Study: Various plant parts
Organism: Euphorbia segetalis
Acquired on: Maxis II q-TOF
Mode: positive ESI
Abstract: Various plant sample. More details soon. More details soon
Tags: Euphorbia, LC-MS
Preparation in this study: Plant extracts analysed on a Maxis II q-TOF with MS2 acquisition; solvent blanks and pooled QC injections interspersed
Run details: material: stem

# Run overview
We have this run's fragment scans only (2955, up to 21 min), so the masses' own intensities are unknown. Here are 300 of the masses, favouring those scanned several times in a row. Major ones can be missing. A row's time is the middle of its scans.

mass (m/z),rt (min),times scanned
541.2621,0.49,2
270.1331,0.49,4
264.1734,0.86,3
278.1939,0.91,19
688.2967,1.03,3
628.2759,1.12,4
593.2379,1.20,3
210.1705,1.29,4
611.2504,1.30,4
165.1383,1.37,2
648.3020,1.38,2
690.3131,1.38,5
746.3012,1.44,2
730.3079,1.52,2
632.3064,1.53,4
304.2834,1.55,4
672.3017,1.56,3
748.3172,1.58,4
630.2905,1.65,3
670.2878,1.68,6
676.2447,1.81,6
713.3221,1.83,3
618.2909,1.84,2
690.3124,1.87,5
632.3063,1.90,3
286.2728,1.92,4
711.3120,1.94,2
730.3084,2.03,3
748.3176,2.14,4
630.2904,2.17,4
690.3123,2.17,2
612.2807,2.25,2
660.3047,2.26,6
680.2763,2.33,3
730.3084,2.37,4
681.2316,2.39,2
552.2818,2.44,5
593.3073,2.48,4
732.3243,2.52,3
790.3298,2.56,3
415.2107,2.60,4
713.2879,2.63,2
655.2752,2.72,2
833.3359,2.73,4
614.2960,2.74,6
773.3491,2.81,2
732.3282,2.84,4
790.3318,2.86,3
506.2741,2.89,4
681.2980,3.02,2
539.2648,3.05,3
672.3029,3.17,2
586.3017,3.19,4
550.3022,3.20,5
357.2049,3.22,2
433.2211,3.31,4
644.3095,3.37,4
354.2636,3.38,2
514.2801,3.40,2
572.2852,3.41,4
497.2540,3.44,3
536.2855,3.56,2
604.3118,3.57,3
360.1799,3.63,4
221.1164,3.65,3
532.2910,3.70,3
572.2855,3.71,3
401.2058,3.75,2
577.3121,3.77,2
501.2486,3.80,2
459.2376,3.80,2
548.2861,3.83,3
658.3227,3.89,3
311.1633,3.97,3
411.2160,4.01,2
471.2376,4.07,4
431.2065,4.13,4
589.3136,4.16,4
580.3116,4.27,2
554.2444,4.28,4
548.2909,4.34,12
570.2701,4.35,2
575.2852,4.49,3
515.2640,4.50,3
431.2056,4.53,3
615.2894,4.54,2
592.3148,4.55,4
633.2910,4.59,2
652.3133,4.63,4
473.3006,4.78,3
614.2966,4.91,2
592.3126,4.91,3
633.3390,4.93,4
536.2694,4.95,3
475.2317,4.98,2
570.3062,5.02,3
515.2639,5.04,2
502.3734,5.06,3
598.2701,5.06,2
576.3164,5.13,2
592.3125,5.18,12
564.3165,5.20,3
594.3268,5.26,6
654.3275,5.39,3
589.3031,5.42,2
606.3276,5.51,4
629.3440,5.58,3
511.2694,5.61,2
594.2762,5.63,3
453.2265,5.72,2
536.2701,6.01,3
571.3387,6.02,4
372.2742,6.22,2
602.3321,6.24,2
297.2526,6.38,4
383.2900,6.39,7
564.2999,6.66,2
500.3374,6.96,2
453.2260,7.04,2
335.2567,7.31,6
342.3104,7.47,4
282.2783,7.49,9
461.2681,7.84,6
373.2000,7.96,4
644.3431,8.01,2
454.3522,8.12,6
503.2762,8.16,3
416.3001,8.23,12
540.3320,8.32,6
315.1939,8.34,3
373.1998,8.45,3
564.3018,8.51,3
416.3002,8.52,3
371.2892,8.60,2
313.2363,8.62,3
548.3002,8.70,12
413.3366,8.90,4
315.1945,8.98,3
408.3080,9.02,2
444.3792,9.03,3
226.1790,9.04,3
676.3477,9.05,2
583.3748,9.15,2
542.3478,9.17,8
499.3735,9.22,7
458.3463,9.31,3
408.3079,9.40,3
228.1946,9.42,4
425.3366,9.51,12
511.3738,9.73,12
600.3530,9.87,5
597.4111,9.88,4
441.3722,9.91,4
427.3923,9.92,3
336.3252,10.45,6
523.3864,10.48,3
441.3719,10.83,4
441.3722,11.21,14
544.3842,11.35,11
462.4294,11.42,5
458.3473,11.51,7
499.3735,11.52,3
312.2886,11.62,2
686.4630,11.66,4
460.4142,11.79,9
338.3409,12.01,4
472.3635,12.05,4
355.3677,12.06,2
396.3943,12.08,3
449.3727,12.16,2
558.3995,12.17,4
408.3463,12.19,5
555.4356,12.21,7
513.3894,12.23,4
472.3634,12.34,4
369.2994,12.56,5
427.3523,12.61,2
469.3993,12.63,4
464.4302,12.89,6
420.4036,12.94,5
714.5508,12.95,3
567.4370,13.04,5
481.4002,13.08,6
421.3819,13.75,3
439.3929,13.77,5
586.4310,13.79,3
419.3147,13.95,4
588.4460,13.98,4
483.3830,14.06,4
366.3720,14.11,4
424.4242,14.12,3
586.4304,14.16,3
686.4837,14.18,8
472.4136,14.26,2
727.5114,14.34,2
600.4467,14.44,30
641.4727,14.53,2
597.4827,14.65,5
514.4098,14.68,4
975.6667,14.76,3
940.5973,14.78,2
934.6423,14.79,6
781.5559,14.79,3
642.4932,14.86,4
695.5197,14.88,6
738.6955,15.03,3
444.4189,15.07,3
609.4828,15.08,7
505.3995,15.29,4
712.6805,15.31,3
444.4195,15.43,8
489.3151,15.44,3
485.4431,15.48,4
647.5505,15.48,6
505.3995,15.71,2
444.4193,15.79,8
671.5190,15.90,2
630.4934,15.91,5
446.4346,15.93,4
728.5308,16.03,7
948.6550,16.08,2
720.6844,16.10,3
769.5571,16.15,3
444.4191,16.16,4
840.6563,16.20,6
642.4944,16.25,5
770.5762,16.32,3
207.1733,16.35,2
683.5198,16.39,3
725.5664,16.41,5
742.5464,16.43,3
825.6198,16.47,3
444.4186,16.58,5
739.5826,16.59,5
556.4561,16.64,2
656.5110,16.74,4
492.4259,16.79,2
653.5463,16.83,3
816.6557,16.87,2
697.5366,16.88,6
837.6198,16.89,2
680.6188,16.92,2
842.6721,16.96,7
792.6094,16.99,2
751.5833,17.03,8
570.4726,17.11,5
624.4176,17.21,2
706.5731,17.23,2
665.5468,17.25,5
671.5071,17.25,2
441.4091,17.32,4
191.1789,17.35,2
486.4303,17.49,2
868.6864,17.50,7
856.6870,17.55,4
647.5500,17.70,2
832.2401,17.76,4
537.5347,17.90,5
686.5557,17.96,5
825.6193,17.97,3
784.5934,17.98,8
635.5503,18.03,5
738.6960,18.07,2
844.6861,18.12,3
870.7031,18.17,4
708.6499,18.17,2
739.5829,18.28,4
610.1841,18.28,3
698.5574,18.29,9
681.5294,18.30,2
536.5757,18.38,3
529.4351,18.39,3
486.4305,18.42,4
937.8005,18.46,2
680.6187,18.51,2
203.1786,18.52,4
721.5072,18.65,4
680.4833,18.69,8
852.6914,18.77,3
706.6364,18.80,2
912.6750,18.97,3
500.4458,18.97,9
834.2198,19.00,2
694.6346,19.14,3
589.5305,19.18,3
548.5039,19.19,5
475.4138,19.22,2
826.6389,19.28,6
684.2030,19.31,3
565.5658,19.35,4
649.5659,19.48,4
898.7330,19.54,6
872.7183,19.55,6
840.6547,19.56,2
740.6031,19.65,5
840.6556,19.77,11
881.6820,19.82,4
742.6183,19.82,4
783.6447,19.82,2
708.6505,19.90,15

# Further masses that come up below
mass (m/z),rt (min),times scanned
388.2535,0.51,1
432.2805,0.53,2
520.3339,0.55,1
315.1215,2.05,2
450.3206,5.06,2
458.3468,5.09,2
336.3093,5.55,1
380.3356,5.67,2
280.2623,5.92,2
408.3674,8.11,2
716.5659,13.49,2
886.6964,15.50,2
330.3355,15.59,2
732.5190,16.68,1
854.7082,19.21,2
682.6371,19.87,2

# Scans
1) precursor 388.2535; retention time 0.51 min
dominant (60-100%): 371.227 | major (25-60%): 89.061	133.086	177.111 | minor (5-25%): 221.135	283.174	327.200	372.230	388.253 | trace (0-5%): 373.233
[M+NH4]+ of C16H34O9, probably Octaethylene glycol, OCCOCCOCCOCCOCCOCCOCCOCCO. (p = 0.87). Class: Organooxygen compounds.
Peak formulas, by exact mass: 89.061 C4H9O2+ from *CCOCCO; 133.086 C6H13O3+ from *CCOCCOCCO; 177.111 C8H17O4+ from *CCOCCOCCOCCO; 283.174 C12H27O7+ from *OCCOCCOCCOCCOCCOCCO; 327.200 C14H31O8+ from *OCCOCCOCCOCCOCCOCCOCCO; 371.227 C16H35O9+; 388.253 C16H38NO9+ (precursor)
Possible structures for C16H34O9 [M+NH4]+ (probability): Octaethylene glycol, OCCOCCOCCOCCOCCOCCOCCOCCO 0.87; none of these 0.13

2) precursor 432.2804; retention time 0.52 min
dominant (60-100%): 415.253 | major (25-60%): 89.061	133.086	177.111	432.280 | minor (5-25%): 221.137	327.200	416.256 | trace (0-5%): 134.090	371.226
[M+NH4]+ of C18H38O10, probably Nonaethylene glycol, OCCOCCOCCOCCOCCOCCOCCOCCOCCO. (p = 0.87). Class: Organooxygen compounds.
Peak formulas, by exact mass: 89.061 C4H9O2+ from *CCOCCO; 133.086 C6H13O3+ from *CCOCCOCCO; 177.111 C8H17O4+ from *CCOCCOCCOCCO; 221.137 C10H21O5+ from *CCOCCOCCOCCOCCO; 327.200 C14H31O8+ from *OCCOCCOCCOCCOCCOCCOCCO; 371.226 C16H35O9+ from *OCCOCCOCCOCCOCCOCCOCCOCCO; 415.253 C18H39O10+; 432.280 C18H42NO10+ (precursor)
Possible structures for C18H38O10 [M+NH4]+ (probability): Nonaethylene glycol, OCCOCCOCCOCCOCCOCCOCCOCCOCCO 0.87; none of these 0.13

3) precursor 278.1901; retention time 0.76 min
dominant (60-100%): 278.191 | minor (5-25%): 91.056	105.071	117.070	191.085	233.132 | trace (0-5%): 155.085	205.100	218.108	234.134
[M+H]+ of Amitriptyline (C20H23N); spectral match. CN(C)CCC=C1c2ccccc2CCc2ccccc21. Belongs to Dibenzocycloheptenes.
Peak formulas, by exact mass: 91.056 C7H7+ benzyl/tropylium; 105.071 C8H9+; 117.070 C9H9+; 155.085 C12H11+; 191.085 C15H11+; 205.100 C16H13+ from *C=C1c2ccccc2CCc2ccccc21; 233.132 C18H17+; 278.191 C20H24N+ (precursor)

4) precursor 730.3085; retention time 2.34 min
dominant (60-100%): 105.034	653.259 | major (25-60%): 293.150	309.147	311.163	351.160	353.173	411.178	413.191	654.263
[M+NH4]+ of C37H44O14; probably C=C1C(OC(C)=O)C(OC(=O)c2ccccc2)C(=O)C(C)(C)C=CC(C)C(=O)C2(OC(C)=O)CC(C)(OC(C)=O)C(OC(C)=O)C2C1OC(C)=O or a near isomer. (p = 0.81).
Peak formulas, by exact mass: 105.034 C7H5O+; 293.150 C20H21O2+; 309.147 C20H21O3+; 311.163 C20H23O3+; 351.160 C22H23O4+; 353.173 C22H25O4+; 411.178 C24H27O6+; 413.191 C24H29O6+; 653.259 C35H41O12+

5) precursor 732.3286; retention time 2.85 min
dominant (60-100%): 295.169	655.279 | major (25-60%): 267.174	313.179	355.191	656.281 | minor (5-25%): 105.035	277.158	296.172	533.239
Level 3: C37H46O14 | [M+NH4]+ | CC(=O)OCC(=O)OC1C2C(OC(=O)c3ccccc3)C(C)CC2(O)C(OC(C)=O)C2(C)C3CC(C)(C)C(=O)C3CC1(OC(C)=O)C2OC(C)=O or isomer. (Organic acids and derivatives / Carboxylic acids and derivatives).
Peak formulas, by exact mass: 267.174 C19H23O+; 277.158 C20H21O+; 295.169 C20H23O2+; 313.179 C20H25O3+; 355.191 C22H27O4+; 533.239 C28H37O10+; 655.279 C35H43O12+

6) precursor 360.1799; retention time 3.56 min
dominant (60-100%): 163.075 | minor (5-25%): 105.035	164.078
Tentatively Di(propylene glycol) dibenzoate, CC(COCC(C)OC(=O)c1ccccc1)OC(=O)c1ccccc1 (C20H22O5, [M+NH4]+). (p = 0.63).
Peak formulas, by exact mass: 105.035 C7H5O+; 163.075 C10H11O2+
Possible structures for C20H22O5 [M+NH4]+ (probability): Di(propylene glycol) dibenzoate, CC(COCC(C)OC(=O)c1ccccc1)OC(=O)c1ccccc1 0.63; 2-(2-benzoyloxypropoxy)propyl benzoate, CC(COC(=O)c1ccccc1)OCC(C)OC(=O)c1ccccc1 0.14; 2-(1-benzoyloxypropan-2-yloxy)propyl benzoate, CC(COC(=O)c1ccccc1)OC(C)COC(=O)c1ccccc1 0.06; 3-(3-benzoyloxypropoxy)propyl benzoate, O=C(OCCCOCCCOC(=O)c1ccccc1)c1ccccc1 0.04; none of these 0.13

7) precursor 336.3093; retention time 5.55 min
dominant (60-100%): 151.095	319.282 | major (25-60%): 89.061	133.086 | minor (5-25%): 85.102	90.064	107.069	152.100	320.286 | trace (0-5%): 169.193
Tentatively Triethylene Glycol Monododecyl Ether, CCCCCCCCCCCCOCCOCCOCCO or a related isomer (C18H38O4, [M+NH4]+). (p = 0.70). Class: Organooxygen compounds.
Peak formulas, by exact mass: 85.102 C6H13+; 107.069 C4H11O3+; 151.095 C6H15O4+; 169.193 C12H25+; 319.282 C18H39O4+

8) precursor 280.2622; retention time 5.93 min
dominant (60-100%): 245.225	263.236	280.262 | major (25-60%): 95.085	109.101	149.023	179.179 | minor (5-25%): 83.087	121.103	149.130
A weak lead: FA 18:2 amide, C18H33NO, [M+H]+. (p = 0.57).
Peak formulas, by exact mass: 83.087 C6H11+; 95.085 C7H11+; 109.101 C8H13+; 121.103 C9H13+; 149.130 C11H17+; 179.179 C13H23+; 245.225 C18H29+; 263.236 C18H31O+; 280.262 C18H34NO+ (precursor)

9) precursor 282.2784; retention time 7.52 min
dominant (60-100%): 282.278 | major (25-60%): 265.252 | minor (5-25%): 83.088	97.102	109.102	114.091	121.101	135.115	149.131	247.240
FA 18:1 amide, C18H35NO, [M+H]+ (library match).
Peak formulas, by exact mass: 97.102 C7H13+; 109.102 C8H13+; 114.091 C6H12NO+; 121.101 C9H13+; 135.115 C10H15+; 149.131 C11H17+; 247.240 C18H31+; 265.252 C18H33O+; 282.278 C18H36NO+ (precursor)

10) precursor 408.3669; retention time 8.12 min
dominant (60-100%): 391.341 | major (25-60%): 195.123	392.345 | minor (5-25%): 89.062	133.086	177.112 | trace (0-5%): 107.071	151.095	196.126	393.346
Tentatively 2-[2-[2-(2-tetradecoxyethoxy)ethoxy]ethoxy]ethanol, CCCCCCCCCCCCCCOCCOCCOCCOCCO or a related isomer (C22H46O5, [M+NH4]+). (p = 0.62).
Peak formulas, by exact mass: 195.123 C8H19O5+; 391.341 C22H47O5+

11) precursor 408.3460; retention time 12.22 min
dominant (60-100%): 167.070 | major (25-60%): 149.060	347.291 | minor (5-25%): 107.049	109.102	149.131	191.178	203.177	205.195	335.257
[M+NH4]+ of C25H42O3; probably Octyl-3,5-di-tert-butyl-4-hydroxyhydrocinnamate, CCCCCCCCOC(=O)CCc1cc(C(C)(C)C)c(O)c(C(C)(C)C)c1 or a near isomer. (p = 0.82). Class: Fatty Acyls.
Peak formulas, by exact mass: 107.049 C7H7O+; 109.102 C8H13+; 149.060 C9H9O2+; 149.131 C11H17+; 167.070 C9H11O3+; 191.178 C14H23+; 203.177 C15H23+; 205.195 C15H25+; 335.257 C21H35O3+; 347.291 C23H39O2+
Possible structures for C25H42O3 [M+NH4]+ (probability): Octyl-3,5-di-tert-butyl-4-hydroxyhydrocinnamate, CCCCCCCCOC(=O)CCc1cc(C(C)(C)C)c(O)c(C(C)(C)C)c1 0.13; none of these 0.87

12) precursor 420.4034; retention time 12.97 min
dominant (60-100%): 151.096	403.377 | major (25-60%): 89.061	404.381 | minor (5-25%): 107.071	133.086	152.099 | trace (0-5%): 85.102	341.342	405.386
Tentatively 2-[2-(2-octadecoxyethoxy)ethoxy]ethanol, CCCCCCCCCCCCCCCCCCOCCOCCOCCO or a related isomer (C24H50O4, [M+NH4]+). (p = 0.51).
Peak formulas, by exact mass: 85.102 C6H13+; 107.071 C4H11O3+; 151.096 C6H15O4+; 341.342 C22H45O2+; 403.377 C24H51O4+

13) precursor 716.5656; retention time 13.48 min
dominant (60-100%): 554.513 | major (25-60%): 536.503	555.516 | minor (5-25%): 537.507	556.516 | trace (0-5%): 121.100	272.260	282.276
[M+H-H2O]+ of HexCer 34:0;O4, C40H79NO10. (p = 0.97).
Peak formulas, by exact mass: 536.503 C34H66NO3+; 554.513 C34H68NO4+

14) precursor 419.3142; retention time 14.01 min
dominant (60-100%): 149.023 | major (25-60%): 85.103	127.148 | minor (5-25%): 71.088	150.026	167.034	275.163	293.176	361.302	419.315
[M+H]+ of C26H42O4; probably Diisononyl phthalate, CC(C)CCCCCCOC(=O)c1ccccc1C(=O)OCCCCCCC(C)C or a near isomer. (p = 0.85).
Peak formulas, by exact mass: 85.103 C6H13+; 127.148 C9H19+; 149.023 C8H5O3+; 167.034 C8H7O4+; 275.163 C17H23O3+; 293.176 C17H25O4+; 419.315 C26H43O4+ (precursor)
Possible structures for C26H42O4 [M+H]+ (probability): Diisononyl phthalate, CC(C)CCCCCCOC(=O)c1ccccc1C(=O)OCCCCCCC(C)C 0.37; Bis(3,5,5-trimethylhexyl) phthalate, CC(CCOC(=O)c1ccccc1C(=O)OCCC(C)CC(C)(C)C)CC(C)(C)C 0.08; none of these 0.55

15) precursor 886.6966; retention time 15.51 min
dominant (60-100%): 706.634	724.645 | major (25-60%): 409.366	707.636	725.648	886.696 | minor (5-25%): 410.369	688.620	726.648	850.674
A weak lead: HexCer 44:2;O5, C50H95NO11, [M+H]+. This scan alone may not settle the call. (p = 0.61).
Peak formulas, by exact mass: 409.366 C26H49O3+; 688.620 C44H82NO4+; 706.634 C44H84NO5+; 724.645 C44H86NO6+; 850.674 C50H92NO9+; 886.696 C50H96NO11+ (precursor)

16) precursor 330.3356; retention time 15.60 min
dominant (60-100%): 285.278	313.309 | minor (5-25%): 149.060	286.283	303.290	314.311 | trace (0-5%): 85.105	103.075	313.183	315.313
A weak lead: FA 18:0 ethyl ester, C20H40O2, [M+NH4]+. (p = 0.53).
Peak formulas, by exact mass: 285.278 C18H37O2+; 313.309 C20H41O2+

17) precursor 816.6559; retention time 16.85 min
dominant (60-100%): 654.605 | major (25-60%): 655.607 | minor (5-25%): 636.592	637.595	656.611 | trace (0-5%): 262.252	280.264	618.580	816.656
[M+H]+ of HexCer 40:1;O4, C46H89NO10. (p = 0.94).
Peak formulas, by exact mass: 280.264 C18H34NO+; 636.592 C40H78NO4+; 654.605 C40H80NO5+; 816.656 C46H90NO10+ (precursor)

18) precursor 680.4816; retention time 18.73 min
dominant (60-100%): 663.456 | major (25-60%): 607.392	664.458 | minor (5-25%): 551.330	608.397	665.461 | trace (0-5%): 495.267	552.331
Tentatively Tris(2,4-di-tert-butylphenyl)phosphate, CC(C)(C)c1ccc(OP(=O)(Oc2ccc(C(C)(C)C)cc2C(C)(C)C)Oc2ccc(C(C)(C)C)cc2C(C)(C)C)c(C(C)(C)C)c1 (C42H63O4P, [M+NH4]+). (p = 0.67).
Peak formulas, by exact mass: 551.330 C34H48O4P+; 607.392 C38H56O4P+; 663.456 C42H64O4P+
Possible structures for C42H63O4P [M+NH4]+ (probability): Tris(2,4-di-tert-butylphenyl)phosphate, CC(C)(C)c1ccc(OP(=O)(Oc2ccc(C(C)(C)C)cc2C(C)(C)C)Oc2ccc(C(C)(C)C)cc2C(C)(C)C)c(C(C)(C)C)c1 0.67; none of these 0.33

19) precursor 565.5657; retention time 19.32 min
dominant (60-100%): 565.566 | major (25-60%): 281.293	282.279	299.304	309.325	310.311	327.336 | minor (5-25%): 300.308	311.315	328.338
[M+H]+ of C36H72N2O2; probably N-[2-(hexadecanoylamino)ethyl]octadecanamide, CCCCCCCCCCCCCCCCCC(=O)NCCNC(=O)CCCCCCCCCCCCCCC or a near isomer. (p = 0.72).
Peak formulas, by exact mass: 281.293 C18H37N2+; 282.279 C18H36NO+; 299.304 C18H39N2O+; 309.325 C20H41N2+; 310.311 C20H40NO+; 327.336 C20H43N2O+; 565.566 C36H73N2O2+ (precursor)

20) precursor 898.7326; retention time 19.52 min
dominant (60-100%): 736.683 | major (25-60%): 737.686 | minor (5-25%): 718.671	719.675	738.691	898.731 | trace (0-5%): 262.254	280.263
A weak lead: HexCer 46:2;O4, C52H99NO10, [M+H]+. (p = 0.50).
Peak formulas, by exact mass: 280.263 C18H34NO+; 718.671 C46H88NO4+; 736.683 C46H90NO5+; 898.731 C52H100NO10+ (precursor)

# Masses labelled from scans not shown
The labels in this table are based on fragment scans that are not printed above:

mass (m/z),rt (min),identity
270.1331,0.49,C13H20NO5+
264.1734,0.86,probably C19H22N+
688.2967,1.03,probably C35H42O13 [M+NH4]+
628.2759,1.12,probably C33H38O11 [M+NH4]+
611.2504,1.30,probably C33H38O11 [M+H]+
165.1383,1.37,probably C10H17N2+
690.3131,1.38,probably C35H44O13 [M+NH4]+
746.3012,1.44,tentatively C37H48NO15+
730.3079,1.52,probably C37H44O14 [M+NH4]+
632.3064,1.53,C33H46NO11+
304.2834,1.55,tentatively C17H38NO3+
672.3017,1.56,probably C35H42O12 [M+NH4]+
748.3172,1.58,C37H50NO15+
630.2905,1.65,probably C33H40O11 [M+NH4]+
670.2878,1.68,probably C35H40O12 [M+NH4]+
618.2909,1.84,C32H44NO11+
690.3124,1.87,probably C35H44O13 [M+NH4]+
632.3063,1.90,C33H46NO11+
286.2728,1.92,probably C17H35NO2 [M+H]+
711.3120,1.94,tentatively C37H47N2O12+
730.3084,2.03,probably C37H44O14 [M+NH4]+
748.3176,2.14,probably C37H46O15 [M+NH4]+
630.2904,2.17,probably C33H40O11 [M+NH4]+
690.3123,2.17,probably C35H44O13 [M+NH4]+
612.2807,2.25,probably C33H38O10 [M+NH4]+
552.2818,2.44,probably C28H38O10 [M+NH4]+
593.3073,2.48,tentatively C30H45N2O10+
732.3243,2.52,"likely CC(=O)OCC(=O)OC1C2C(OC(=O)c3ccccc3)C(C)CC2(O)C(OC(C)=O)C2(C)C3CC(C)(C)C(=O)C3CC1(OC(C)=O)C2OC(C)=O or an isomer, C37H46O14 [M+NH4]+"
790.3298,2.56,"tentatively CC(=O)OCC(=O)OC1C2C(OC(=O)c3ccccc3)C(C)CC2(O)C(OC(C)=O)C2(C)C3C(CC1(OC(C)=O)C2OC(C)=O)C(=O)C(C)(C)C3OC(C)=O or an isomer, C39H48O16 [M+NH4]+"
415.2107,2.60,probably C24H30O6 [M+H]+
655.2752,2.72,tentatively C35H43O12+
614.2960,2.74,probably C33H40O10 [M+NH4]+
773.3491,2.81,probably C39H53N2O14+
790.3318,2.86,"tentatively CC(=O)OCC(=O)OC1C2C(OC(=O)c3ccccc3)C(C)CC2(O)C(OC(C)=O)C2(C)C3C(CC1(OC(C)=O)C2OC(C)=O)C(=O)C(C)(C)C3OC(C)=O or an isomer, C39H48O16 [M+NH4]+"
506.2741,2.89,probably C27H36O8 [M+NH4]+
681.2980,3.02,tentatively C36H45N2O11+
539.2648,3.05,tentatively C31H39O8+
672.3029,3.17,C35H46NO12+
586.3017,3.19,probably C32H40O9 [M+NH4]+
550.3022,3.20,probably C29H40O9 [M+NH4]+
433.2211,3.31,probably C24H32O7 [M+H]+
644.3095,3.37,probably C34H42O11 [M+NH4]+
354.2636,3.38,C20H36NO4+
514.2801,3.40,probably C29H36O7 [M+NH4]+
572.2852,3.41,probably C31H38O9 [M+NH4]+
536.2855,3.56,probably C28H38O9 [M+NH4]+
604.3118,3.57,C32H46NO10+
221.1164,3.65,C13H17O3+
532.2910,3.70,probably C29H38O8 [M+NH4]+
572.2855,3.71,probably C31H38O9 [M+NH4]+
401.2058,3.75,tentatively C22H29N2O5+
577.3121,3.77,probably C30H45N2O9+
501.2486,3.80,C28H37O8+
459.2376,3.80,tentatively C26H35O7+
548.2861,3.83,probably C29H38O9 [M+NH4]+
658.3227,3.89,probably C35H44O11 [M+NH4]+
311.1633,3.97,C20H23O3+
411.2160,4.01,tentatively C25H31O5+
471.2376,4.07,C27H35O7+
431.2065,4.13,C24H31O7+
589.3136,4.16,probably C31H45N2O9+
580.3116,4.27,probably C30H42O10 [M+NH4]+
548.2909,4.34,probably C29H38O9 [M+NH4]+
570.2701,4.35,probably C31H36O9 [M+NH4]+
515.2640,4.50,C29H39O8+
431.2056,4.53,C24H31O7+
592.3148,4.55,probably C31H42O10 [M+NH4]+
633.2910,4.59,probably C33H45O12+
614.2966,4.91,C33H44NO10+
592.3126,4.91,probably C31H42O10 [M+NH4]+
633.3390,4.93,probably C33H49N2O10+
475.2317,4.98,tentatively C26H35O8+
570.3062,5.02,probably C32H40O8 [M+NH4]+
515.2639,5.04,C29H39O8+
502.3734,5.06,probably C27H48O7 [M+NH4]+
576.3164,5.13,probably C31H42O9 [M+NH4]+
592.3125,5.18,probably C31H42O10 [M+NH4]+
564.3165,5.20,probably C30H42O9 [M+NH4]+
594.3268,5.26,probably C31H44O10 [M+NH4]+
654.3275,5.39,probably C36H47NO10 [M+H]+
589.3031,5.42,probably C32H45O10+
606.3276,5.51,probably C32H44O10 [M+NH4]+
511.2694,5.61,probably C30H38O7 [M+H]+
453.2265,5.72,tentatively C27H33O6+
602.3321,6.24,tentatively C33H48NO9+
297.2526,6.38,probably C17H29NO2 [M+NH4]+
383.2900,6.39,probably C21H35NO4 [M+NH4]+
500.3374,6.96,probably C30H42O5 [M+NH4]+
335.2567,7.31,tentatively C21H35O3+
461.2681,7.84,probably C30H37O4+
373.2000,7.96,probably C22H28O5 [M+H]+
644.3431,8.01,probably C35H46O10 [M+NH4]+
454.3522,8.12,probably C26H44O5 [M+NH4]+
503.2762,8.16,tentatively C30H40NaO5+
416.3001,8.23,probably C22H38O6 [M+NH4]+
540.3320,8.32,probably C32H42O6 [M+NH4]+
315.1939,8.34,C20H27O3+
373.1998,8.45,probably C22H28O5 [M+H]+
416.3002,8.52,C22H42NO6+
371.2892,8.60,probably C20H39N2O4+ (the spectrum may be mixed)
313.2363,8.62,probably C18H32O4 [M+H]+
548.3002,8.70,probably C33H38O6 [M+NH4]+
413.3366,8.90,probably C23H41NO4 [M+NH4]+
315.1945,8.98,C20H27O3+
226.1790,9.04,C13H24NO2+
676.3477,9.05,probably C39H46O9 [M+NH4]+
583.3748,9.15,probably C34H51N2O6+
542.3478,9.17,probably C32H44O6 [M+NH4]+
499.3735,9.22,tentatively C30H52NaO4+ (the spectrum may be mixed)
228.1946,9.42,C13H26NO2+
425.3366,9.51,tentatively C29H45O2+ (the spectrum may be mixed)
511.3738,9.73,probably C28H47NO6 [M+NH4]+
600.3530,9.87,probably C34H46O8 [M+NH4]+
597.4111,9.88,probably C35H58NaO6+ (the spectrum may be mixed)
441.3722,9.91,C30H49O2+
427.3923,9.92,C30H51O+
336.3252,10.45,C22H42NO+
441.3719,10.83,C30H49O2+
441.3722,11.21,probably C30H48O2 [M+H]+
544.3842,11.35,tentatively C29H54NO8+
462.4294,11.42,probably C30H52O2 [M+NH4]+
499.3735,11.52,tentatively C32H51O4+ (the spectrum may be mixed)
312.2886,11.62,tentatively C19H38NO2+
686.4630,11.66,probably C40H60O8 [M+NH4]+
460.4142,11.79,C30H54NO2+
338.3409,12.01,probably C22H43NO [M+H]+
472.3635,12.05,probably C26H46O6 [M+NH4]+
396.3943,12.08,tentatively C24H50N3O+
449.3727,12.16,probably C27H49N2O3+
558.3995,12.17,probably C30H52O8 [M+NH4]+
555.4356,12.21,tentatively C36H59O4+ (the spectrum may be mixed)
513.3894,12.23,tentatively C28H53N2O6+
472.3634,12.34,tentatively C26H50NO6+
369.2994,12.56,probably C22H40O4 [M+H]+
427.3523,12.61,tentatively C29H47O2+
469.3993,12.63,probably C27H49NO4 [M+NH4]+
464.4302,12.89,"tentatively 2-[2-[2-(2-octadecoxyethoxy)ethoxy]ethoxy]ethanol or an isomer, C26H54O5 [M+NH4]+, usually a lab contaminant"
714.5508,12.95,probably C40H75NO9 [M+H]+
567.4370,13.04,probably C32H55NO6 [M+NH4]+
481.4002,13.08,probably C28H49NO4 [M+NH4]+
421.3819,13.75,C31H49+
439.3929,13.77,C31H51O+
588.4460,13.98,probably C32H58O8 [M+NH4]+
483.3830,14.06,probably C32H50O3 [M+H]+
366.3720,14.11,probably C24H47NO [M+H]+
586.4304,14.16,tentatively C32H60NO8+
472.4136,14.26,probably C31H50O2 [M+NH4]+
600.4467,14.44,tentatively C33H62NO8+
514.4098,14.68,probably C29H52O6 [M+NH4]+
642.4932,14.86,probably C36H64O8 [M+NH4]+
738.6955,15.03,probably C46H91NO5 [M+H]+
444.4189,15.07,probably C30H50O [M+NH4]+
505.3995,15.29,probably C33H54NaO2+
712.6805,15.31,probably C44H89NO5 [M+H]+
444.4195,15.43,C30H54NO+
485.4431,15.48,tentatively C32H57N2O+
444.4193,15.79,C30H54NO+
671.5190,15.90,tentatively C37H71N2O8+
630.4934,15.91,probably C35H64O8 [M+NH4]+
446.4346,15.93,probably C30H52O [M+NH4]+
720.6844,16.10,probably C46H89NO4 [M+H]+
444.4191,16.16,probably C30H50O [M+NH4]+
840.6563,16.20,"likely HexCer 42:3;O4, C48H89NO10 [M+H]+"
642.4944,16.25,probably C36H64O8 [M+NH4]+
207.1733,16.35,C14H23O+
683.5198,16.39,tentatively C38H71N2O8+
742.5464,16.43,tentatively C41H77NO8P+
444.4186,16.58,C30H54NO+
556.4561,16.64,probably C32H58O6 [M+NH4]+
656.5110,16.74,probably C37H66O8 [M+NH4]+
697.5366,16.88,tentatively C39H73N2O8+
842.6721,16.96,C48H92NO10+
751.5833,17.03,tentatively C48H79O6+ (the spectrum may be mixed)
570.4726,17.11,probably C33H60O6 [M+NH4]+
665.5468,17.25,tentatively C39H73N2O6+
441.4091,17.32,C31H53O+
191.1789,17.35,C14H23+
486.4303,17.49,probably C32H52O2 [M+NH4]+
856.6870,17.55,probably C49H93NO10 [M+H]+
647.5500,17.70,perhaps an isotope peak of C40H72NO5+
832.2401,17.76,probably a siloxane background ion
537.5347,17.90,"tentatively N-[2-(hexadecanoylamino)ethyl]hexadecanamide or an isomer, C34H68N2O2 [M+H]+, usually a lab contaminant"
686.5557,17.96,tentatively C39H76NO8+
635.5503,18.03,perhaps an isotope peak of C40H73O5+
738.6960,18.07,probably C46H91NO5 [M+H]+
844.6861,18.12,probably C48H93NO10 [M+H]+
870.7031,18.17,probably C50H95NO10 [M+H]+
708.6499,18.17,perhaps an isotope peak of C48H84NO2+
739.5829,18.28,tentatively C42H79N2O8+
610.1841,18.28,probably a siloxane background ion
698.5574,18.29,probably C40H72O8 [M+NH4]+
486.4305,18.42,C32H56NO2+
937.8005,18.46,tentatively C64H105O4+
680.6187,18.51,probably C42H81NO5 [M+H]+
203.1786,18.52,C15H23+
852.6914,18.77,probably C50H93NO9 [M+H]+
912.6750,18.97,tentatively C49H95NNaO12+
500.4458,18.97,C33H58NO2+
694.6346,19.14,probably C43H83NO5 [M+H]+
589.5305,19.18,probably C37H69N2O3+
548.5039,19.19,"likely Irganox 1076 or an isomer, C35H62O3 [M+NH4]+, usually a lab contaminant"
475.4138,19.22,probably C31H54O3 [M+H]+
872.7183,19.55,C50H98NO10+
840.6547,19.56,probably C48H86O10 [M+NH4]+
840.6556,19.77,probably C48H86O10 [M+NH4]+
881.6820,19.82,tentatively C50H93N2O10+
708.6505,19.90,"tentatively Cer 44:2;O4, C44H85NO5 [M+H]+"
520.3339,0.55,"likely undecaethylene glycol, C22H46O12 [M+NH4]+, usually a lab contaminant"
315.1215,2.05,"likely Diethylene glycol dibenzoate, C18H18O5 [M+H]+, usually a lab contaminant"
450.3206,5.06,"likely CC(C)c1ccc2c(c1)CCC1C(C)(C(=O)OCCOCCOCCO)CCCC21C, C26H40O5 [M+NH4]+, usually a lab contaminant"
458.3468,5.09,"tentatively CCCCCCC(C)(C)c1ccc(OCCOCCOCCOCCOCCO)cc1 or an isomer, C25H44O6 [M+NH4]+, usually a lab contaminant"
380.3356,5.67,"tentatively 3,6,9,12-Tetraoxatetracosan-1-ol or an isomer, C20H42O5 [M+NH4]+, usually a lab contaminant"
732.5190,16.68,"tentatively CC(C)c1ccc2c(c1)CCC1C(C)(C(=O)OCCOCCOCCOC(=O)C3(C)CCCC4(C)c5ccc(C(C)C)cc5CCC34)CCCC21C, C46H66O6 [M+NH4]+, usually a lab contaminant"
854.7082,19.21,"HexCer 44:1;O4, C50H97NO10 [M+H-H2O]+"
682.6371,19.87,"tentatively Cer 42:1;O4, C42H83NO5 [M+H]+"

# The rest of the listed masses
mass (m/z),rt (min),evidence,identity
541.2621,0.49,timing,"probably [M+K]+ of the molecule that gives 520.3339 (likely undecaethylene glycol), usually a lab contaminant"
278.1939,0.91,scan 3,"putatively Amitriptyline, C20H23N [M+H]+"
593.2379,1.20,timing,probably [M+H-H2O]+ of the molecule that gives 628.2759 (C33H38O11)
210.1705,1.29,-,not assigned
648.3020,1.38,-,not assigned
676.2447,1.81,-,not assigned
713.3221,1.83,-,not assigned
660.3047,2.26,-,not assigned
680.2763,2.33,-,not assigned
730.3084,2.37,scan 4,"likely C=C1C(OC(C)=O)C(OC(=O)c2ccccc2)C(=O)C(C)(C)C=CC(C)C(=O)C2(OC(C)=O)CC(C)(OC(C)=O)C(OC(C)=O)C2C1OC(C)=O or an isomer, C37H44O14 [M+NH4]+"
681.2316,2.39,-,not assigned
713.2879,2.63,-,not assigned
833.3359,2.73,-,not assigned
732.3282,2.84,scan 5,"tentatively CC(=O)OCC(=O)OC1C2C(OC(=O)c3ccccc3)C(C)CC2(O)C(OC(C)=O)C2(C)C3CC(C)(C)C(=O)C3CC1(OC(C)=O)C2OC(C)=O or an isomer, C37H46O14 [M+NH4]+"
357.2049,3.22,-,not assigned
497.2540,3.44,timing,probably [M+H]+ of the molecule that gives 514.2801 (C29H36O7)
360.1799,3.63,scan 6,"tentatively Di(propylene glycol) dibenzoate, C20H22O5 [M+NH4]+, usually a lab contaminant"
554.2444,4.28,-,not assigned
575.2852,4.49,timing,probably [M+H]+ of the molecule that gives 592.3148 (C31H42O10)
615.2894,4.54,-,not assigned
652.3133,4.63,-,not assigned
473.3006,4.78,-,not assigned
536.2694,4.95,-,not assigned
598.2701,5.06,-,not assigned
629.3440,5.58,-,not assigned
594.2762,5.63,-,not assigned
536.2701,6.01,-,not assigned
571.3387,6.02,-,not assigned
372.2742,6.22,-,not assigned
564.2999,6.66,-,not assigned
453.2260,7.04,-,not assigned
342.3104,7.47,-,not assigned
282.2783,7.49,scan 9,"putatively FA 18:1 amide, C18H35NO [M+H]+, usually a lab contaminant"
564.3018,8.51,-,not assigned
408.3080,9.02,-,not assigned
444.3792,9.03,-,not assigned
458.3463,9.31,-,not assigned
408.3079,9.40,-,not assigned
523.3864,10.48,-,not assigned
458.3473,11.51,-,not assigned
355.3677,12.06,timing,probably [M+NH4]+ of the molecule that gives 338.3409 (C22H43NO)
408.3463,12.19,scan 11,"likely Octyl-3,5-di-tert-butyl-4-hydroxyhydrocinnamate or an isomer, C25H42O3 [M+NH4]+, usually a lab contaminant"
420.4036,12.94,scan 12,"tentatively 2-[2-(2-octadecoxyethoxy)ethoxy]ethanol or an isomer, C24H50O4 [M+NH4]+, usually a lab contaminant"
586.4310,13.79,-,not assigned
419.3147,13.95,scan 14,"likely Diisononyl phthalate or an isomer, C26H42O4 [M+H]+, usually a lab contaminant"
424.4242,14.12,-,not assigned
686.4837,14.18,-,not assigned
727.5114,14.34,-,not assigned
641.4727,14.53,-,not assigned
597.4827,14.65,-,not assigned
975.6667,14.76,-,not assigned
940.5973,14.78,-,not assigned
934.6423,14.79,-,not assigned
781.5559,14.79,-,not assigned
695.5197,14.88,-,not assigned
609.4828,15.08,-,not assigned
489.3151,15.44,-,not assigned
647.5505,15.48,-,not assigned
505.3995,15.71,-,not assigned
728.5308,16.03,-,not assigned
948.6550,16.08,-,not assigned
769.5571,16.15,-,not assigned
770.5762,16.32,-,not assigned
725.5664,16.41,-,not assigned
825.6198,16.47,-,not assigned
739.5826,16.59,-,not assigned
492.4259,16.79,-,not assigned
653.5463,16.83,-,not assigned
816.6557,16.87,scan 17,"HexCer 40:1;O4, C46H89NO10 [M+H]+"
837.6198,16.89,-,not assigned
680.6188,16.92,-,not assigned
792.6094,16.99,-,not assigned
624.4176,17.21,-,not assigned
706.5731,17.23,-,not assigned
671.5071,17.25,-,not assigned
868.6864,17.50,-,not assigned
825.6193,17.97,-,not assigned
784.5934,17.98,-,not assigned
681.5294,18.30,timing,probably [M+H]+ of the molecule that gives 698.5574 (C40H72O8)
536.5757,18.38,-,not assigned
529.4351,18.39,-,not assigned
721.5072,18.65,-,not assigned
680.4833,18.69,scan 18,"tentatively Tris(2,4-di-tert-butylphenyl)phosphate, C42H63O4P [M+NH4]+, usually a lab contaminant"
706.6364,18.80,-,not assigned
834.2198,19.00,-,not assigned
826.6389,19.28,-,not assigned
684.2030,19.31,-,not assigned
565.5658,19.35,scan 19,"likely N-[2-(hexadecanoylamino)ethyl]octadecanamide or an isomer, C36H72N2O2 [M+H]+, usually a lab contaminant"
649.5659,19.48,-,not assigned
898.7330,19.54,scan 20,"tentatively HexCer 46:2;O4, C52H99NO10 [M+H]+"
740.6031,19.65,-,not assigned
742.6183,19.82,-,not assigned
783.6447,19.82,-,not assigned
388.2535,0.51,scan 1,"likely Octaethylene glycol, C16H34O9 [M+NH4]+, usually a lab contaminant"
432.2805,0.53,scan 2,"likely Nonaethylene glycol, C18H38O10 [M+NH4]+, usually a lab contaminant"
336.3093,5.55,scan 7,"tentatively Triethylene Glycol Monododecyl Ether or an isomer, C18H38O4 [M+NH4]+, usually a lab contaminant"
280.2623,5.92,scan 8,"tentatively FA 18:2 amide, C18H33NO [M+H]+"
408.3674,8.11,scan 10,"tentatively 2-[2-[2-(2-tetradecoxyethoxy)ethoxy]ethoxy]ethanol or an isomer, C22H46O5 [M+NH4]+, usually a lab contaminant"
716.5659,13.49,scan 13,"HexCer 34:0;O4, C40H79NO10 [M+H-H2O]+"
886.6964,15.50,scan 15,"tentatively HexCer 44:2;O5, C50H95NO11 [M+H]+"
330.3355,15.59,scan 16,"tentatively FA 18:0 ethyl ester, C20H40O2 [M+NH4]+"

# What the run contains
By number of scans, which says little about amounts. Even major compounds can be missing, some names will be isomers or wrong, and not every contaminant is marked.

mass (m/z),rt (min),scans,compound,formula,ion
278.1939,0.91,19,putatively Amitriptyline,C20H23N,[M+H]+
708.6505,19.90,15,tentatively Cer 44:2;O4,C44H85NO5,[M+H]+
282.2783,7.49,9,"putatively FA 18:1 amide, usually a lab contaminant",C18H35NO,[M+H]+
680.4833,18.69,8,"tentatively Tris(2,4-di-tert-butylphenyl)phosphate, usually a lab contaminant",C42H63O4P,[M+NH4]+
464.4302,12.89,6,"tentatively 2-[2-[2-(2-octadecoxyethoxy)ethoxy]ethoxy]ethanol or an isomer, usually a lab contaminant",C26H54O5,[M+NH4]+
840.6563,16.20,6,likely HexCer 42:3;O4,C48H89NO10,[M+H]+
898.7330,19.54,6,tentatively HexCer 46:2;O4,C52H99NO10,[M+H]+
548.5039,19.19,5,"likely Irganox 1076 or an isomer, usually a lab contaminant",C35H62O3,[M+NH4]+
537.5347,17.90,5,"tentatively N-[2-(hexadecanoylamino)ethyl]hexadecanamide or an isomer, usually a lab contaminant",C34H68N2O2,[M+H]+
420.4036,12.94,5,"tentatively 2-[2-(2-octadecoxyethoxy)ethoxy]ethanol or an isomer, usually a lab contaminant",C24H50O4,[M+NH4]+
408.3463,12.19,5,"likely Octyl-3,5-di-tert-butyl-4-hydroxyhydrocinnamate or an isomer, usually a lab contaminant",C25H42O3,[M+NH4]+
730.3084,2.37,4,likely C=C1C(OC(C)=O)C(OC(=O)c2ccccc2)C(=O)C(C)(C)C=CC(C)C(=O)C2(OC(C)=O)CC(C)(OC(C)=O)C(OC(C)=O)C2C1OC(C)=O or an isomer,C37H44O14,[M+NH4]+
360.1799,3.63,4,"tentatively Di(propylene glycol) dibenzoate, usually a lab contaminant",C20H22O5,[M+NH4]+
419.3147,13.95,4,"likely Diisononyl phthalate or an isomer, usually a lab contaminant",C26H42O4,[M+H]+
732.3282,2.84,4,tentatively CC(=O)OCC(=O)OC1C2C(OC(=O)c3ccccc3)C(C)CC2(O)C(OC(C)=O)C2(C)C3CC(C)(C)C(=O)C3CC1(OC(C)=O)C2OC(C)=O or an isomer,C37H46O14,[M+NH4]+
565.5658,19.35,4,"likely N-[2-(hexadecanoylamino)ethyl]octadecanamide or an isomer, usually a lab contaminant",C36H72N2O2,[M+H]+
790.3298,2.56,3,tentatively CC(=O)OCC(=O)OC1C2C(OC(=O)c3ccccc3)C(C)CC2(O)C(OC(C)=O)C2(C)C3C(CC1(OC(C)=O)C2OC(C)=O)C(=O)C(C)(C)C3OC(C)=O or an isomer,C39H48O16,[M+NH4]+
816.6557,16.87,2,HexCer 40:1;O4,C46H89NO10,[M+H]+
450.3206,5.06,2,"likely CC(C)c1ccc2c(c1)CCC1C(C)(C(=O)OCCOCCOCCO)CCCC21C, usually a lab contaminant",C26H40O5,[M+NH4]+
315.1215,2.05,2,"likely Diethylene glycol dibenzoate, usually a lab contaminant",C18H18O5,[M+H]+
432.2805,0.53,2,"likely Nonaethylene glycol, usually a lab contaminant",C18H38O10,[M+NH4]+
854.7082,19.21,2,HexCer 44:1;O4,C50H97NO10,[M+H-H2O]+
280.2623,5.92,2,tentatively FA 18:2 amide,C18H33NO,[M+H]+
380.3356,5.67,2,"tentatively 3,6,9,12-Tetraoxatetracosan-1-ol or an isomer, usually a lab contaminant",C20H42O5,[M+NH4]+
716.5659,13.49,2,HexCer 34:0;O4,C40H79NO10,[M+H-H2O]+
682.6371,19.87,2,tentatively Cer 42:1;O4,C42H83NO5,[M+H]+
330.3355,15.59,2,tentatively FA 18:0 ethyl ester,C20H40O2,[M+NH4]+
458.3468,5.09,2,"tentatively CCCCCCC(C)(C)c1ccc(OCCOCCOCCOCCOCCO)cc1 or an isomer, usually a lab contaminant",C25H44O6,[M+NH4]+
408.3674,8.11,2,"tentatively 2-[2-[2-(2-tetradecoxyethoxy)ethoxy]ethoxy]ethanol or an isomer, usually a lab contaminant",C22H46O5,[M+NH4]+
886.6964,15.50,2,tentatively HexCer 44:2;O5,C50H95NO11,[M+H]+
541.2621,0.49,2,"likely undecaethylene glycol, usually a lab contaminant",C22H46O12,probably [M+K]+
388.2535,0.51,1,"likely Octaethylene glycol, usually a lab contaminant",C16H34O9,[M+NH4]+
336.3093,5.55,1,"tentatively Triethylene Glycol Monododecyl Ether or an isomer, usually a lab contaminant",C18H38O4,[M+NH4]+
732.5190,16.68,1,"tentatively CC(C)c1ccc2c(c1)CCC1C(C)(C(=O)OCCOCCOCCOC(=O)C3(C)CCCC4(C)c5ccc(C(C)C)cc5CCC34)CCCC21C, usually a lab contaminant",C46H66O6,[M+NH4]+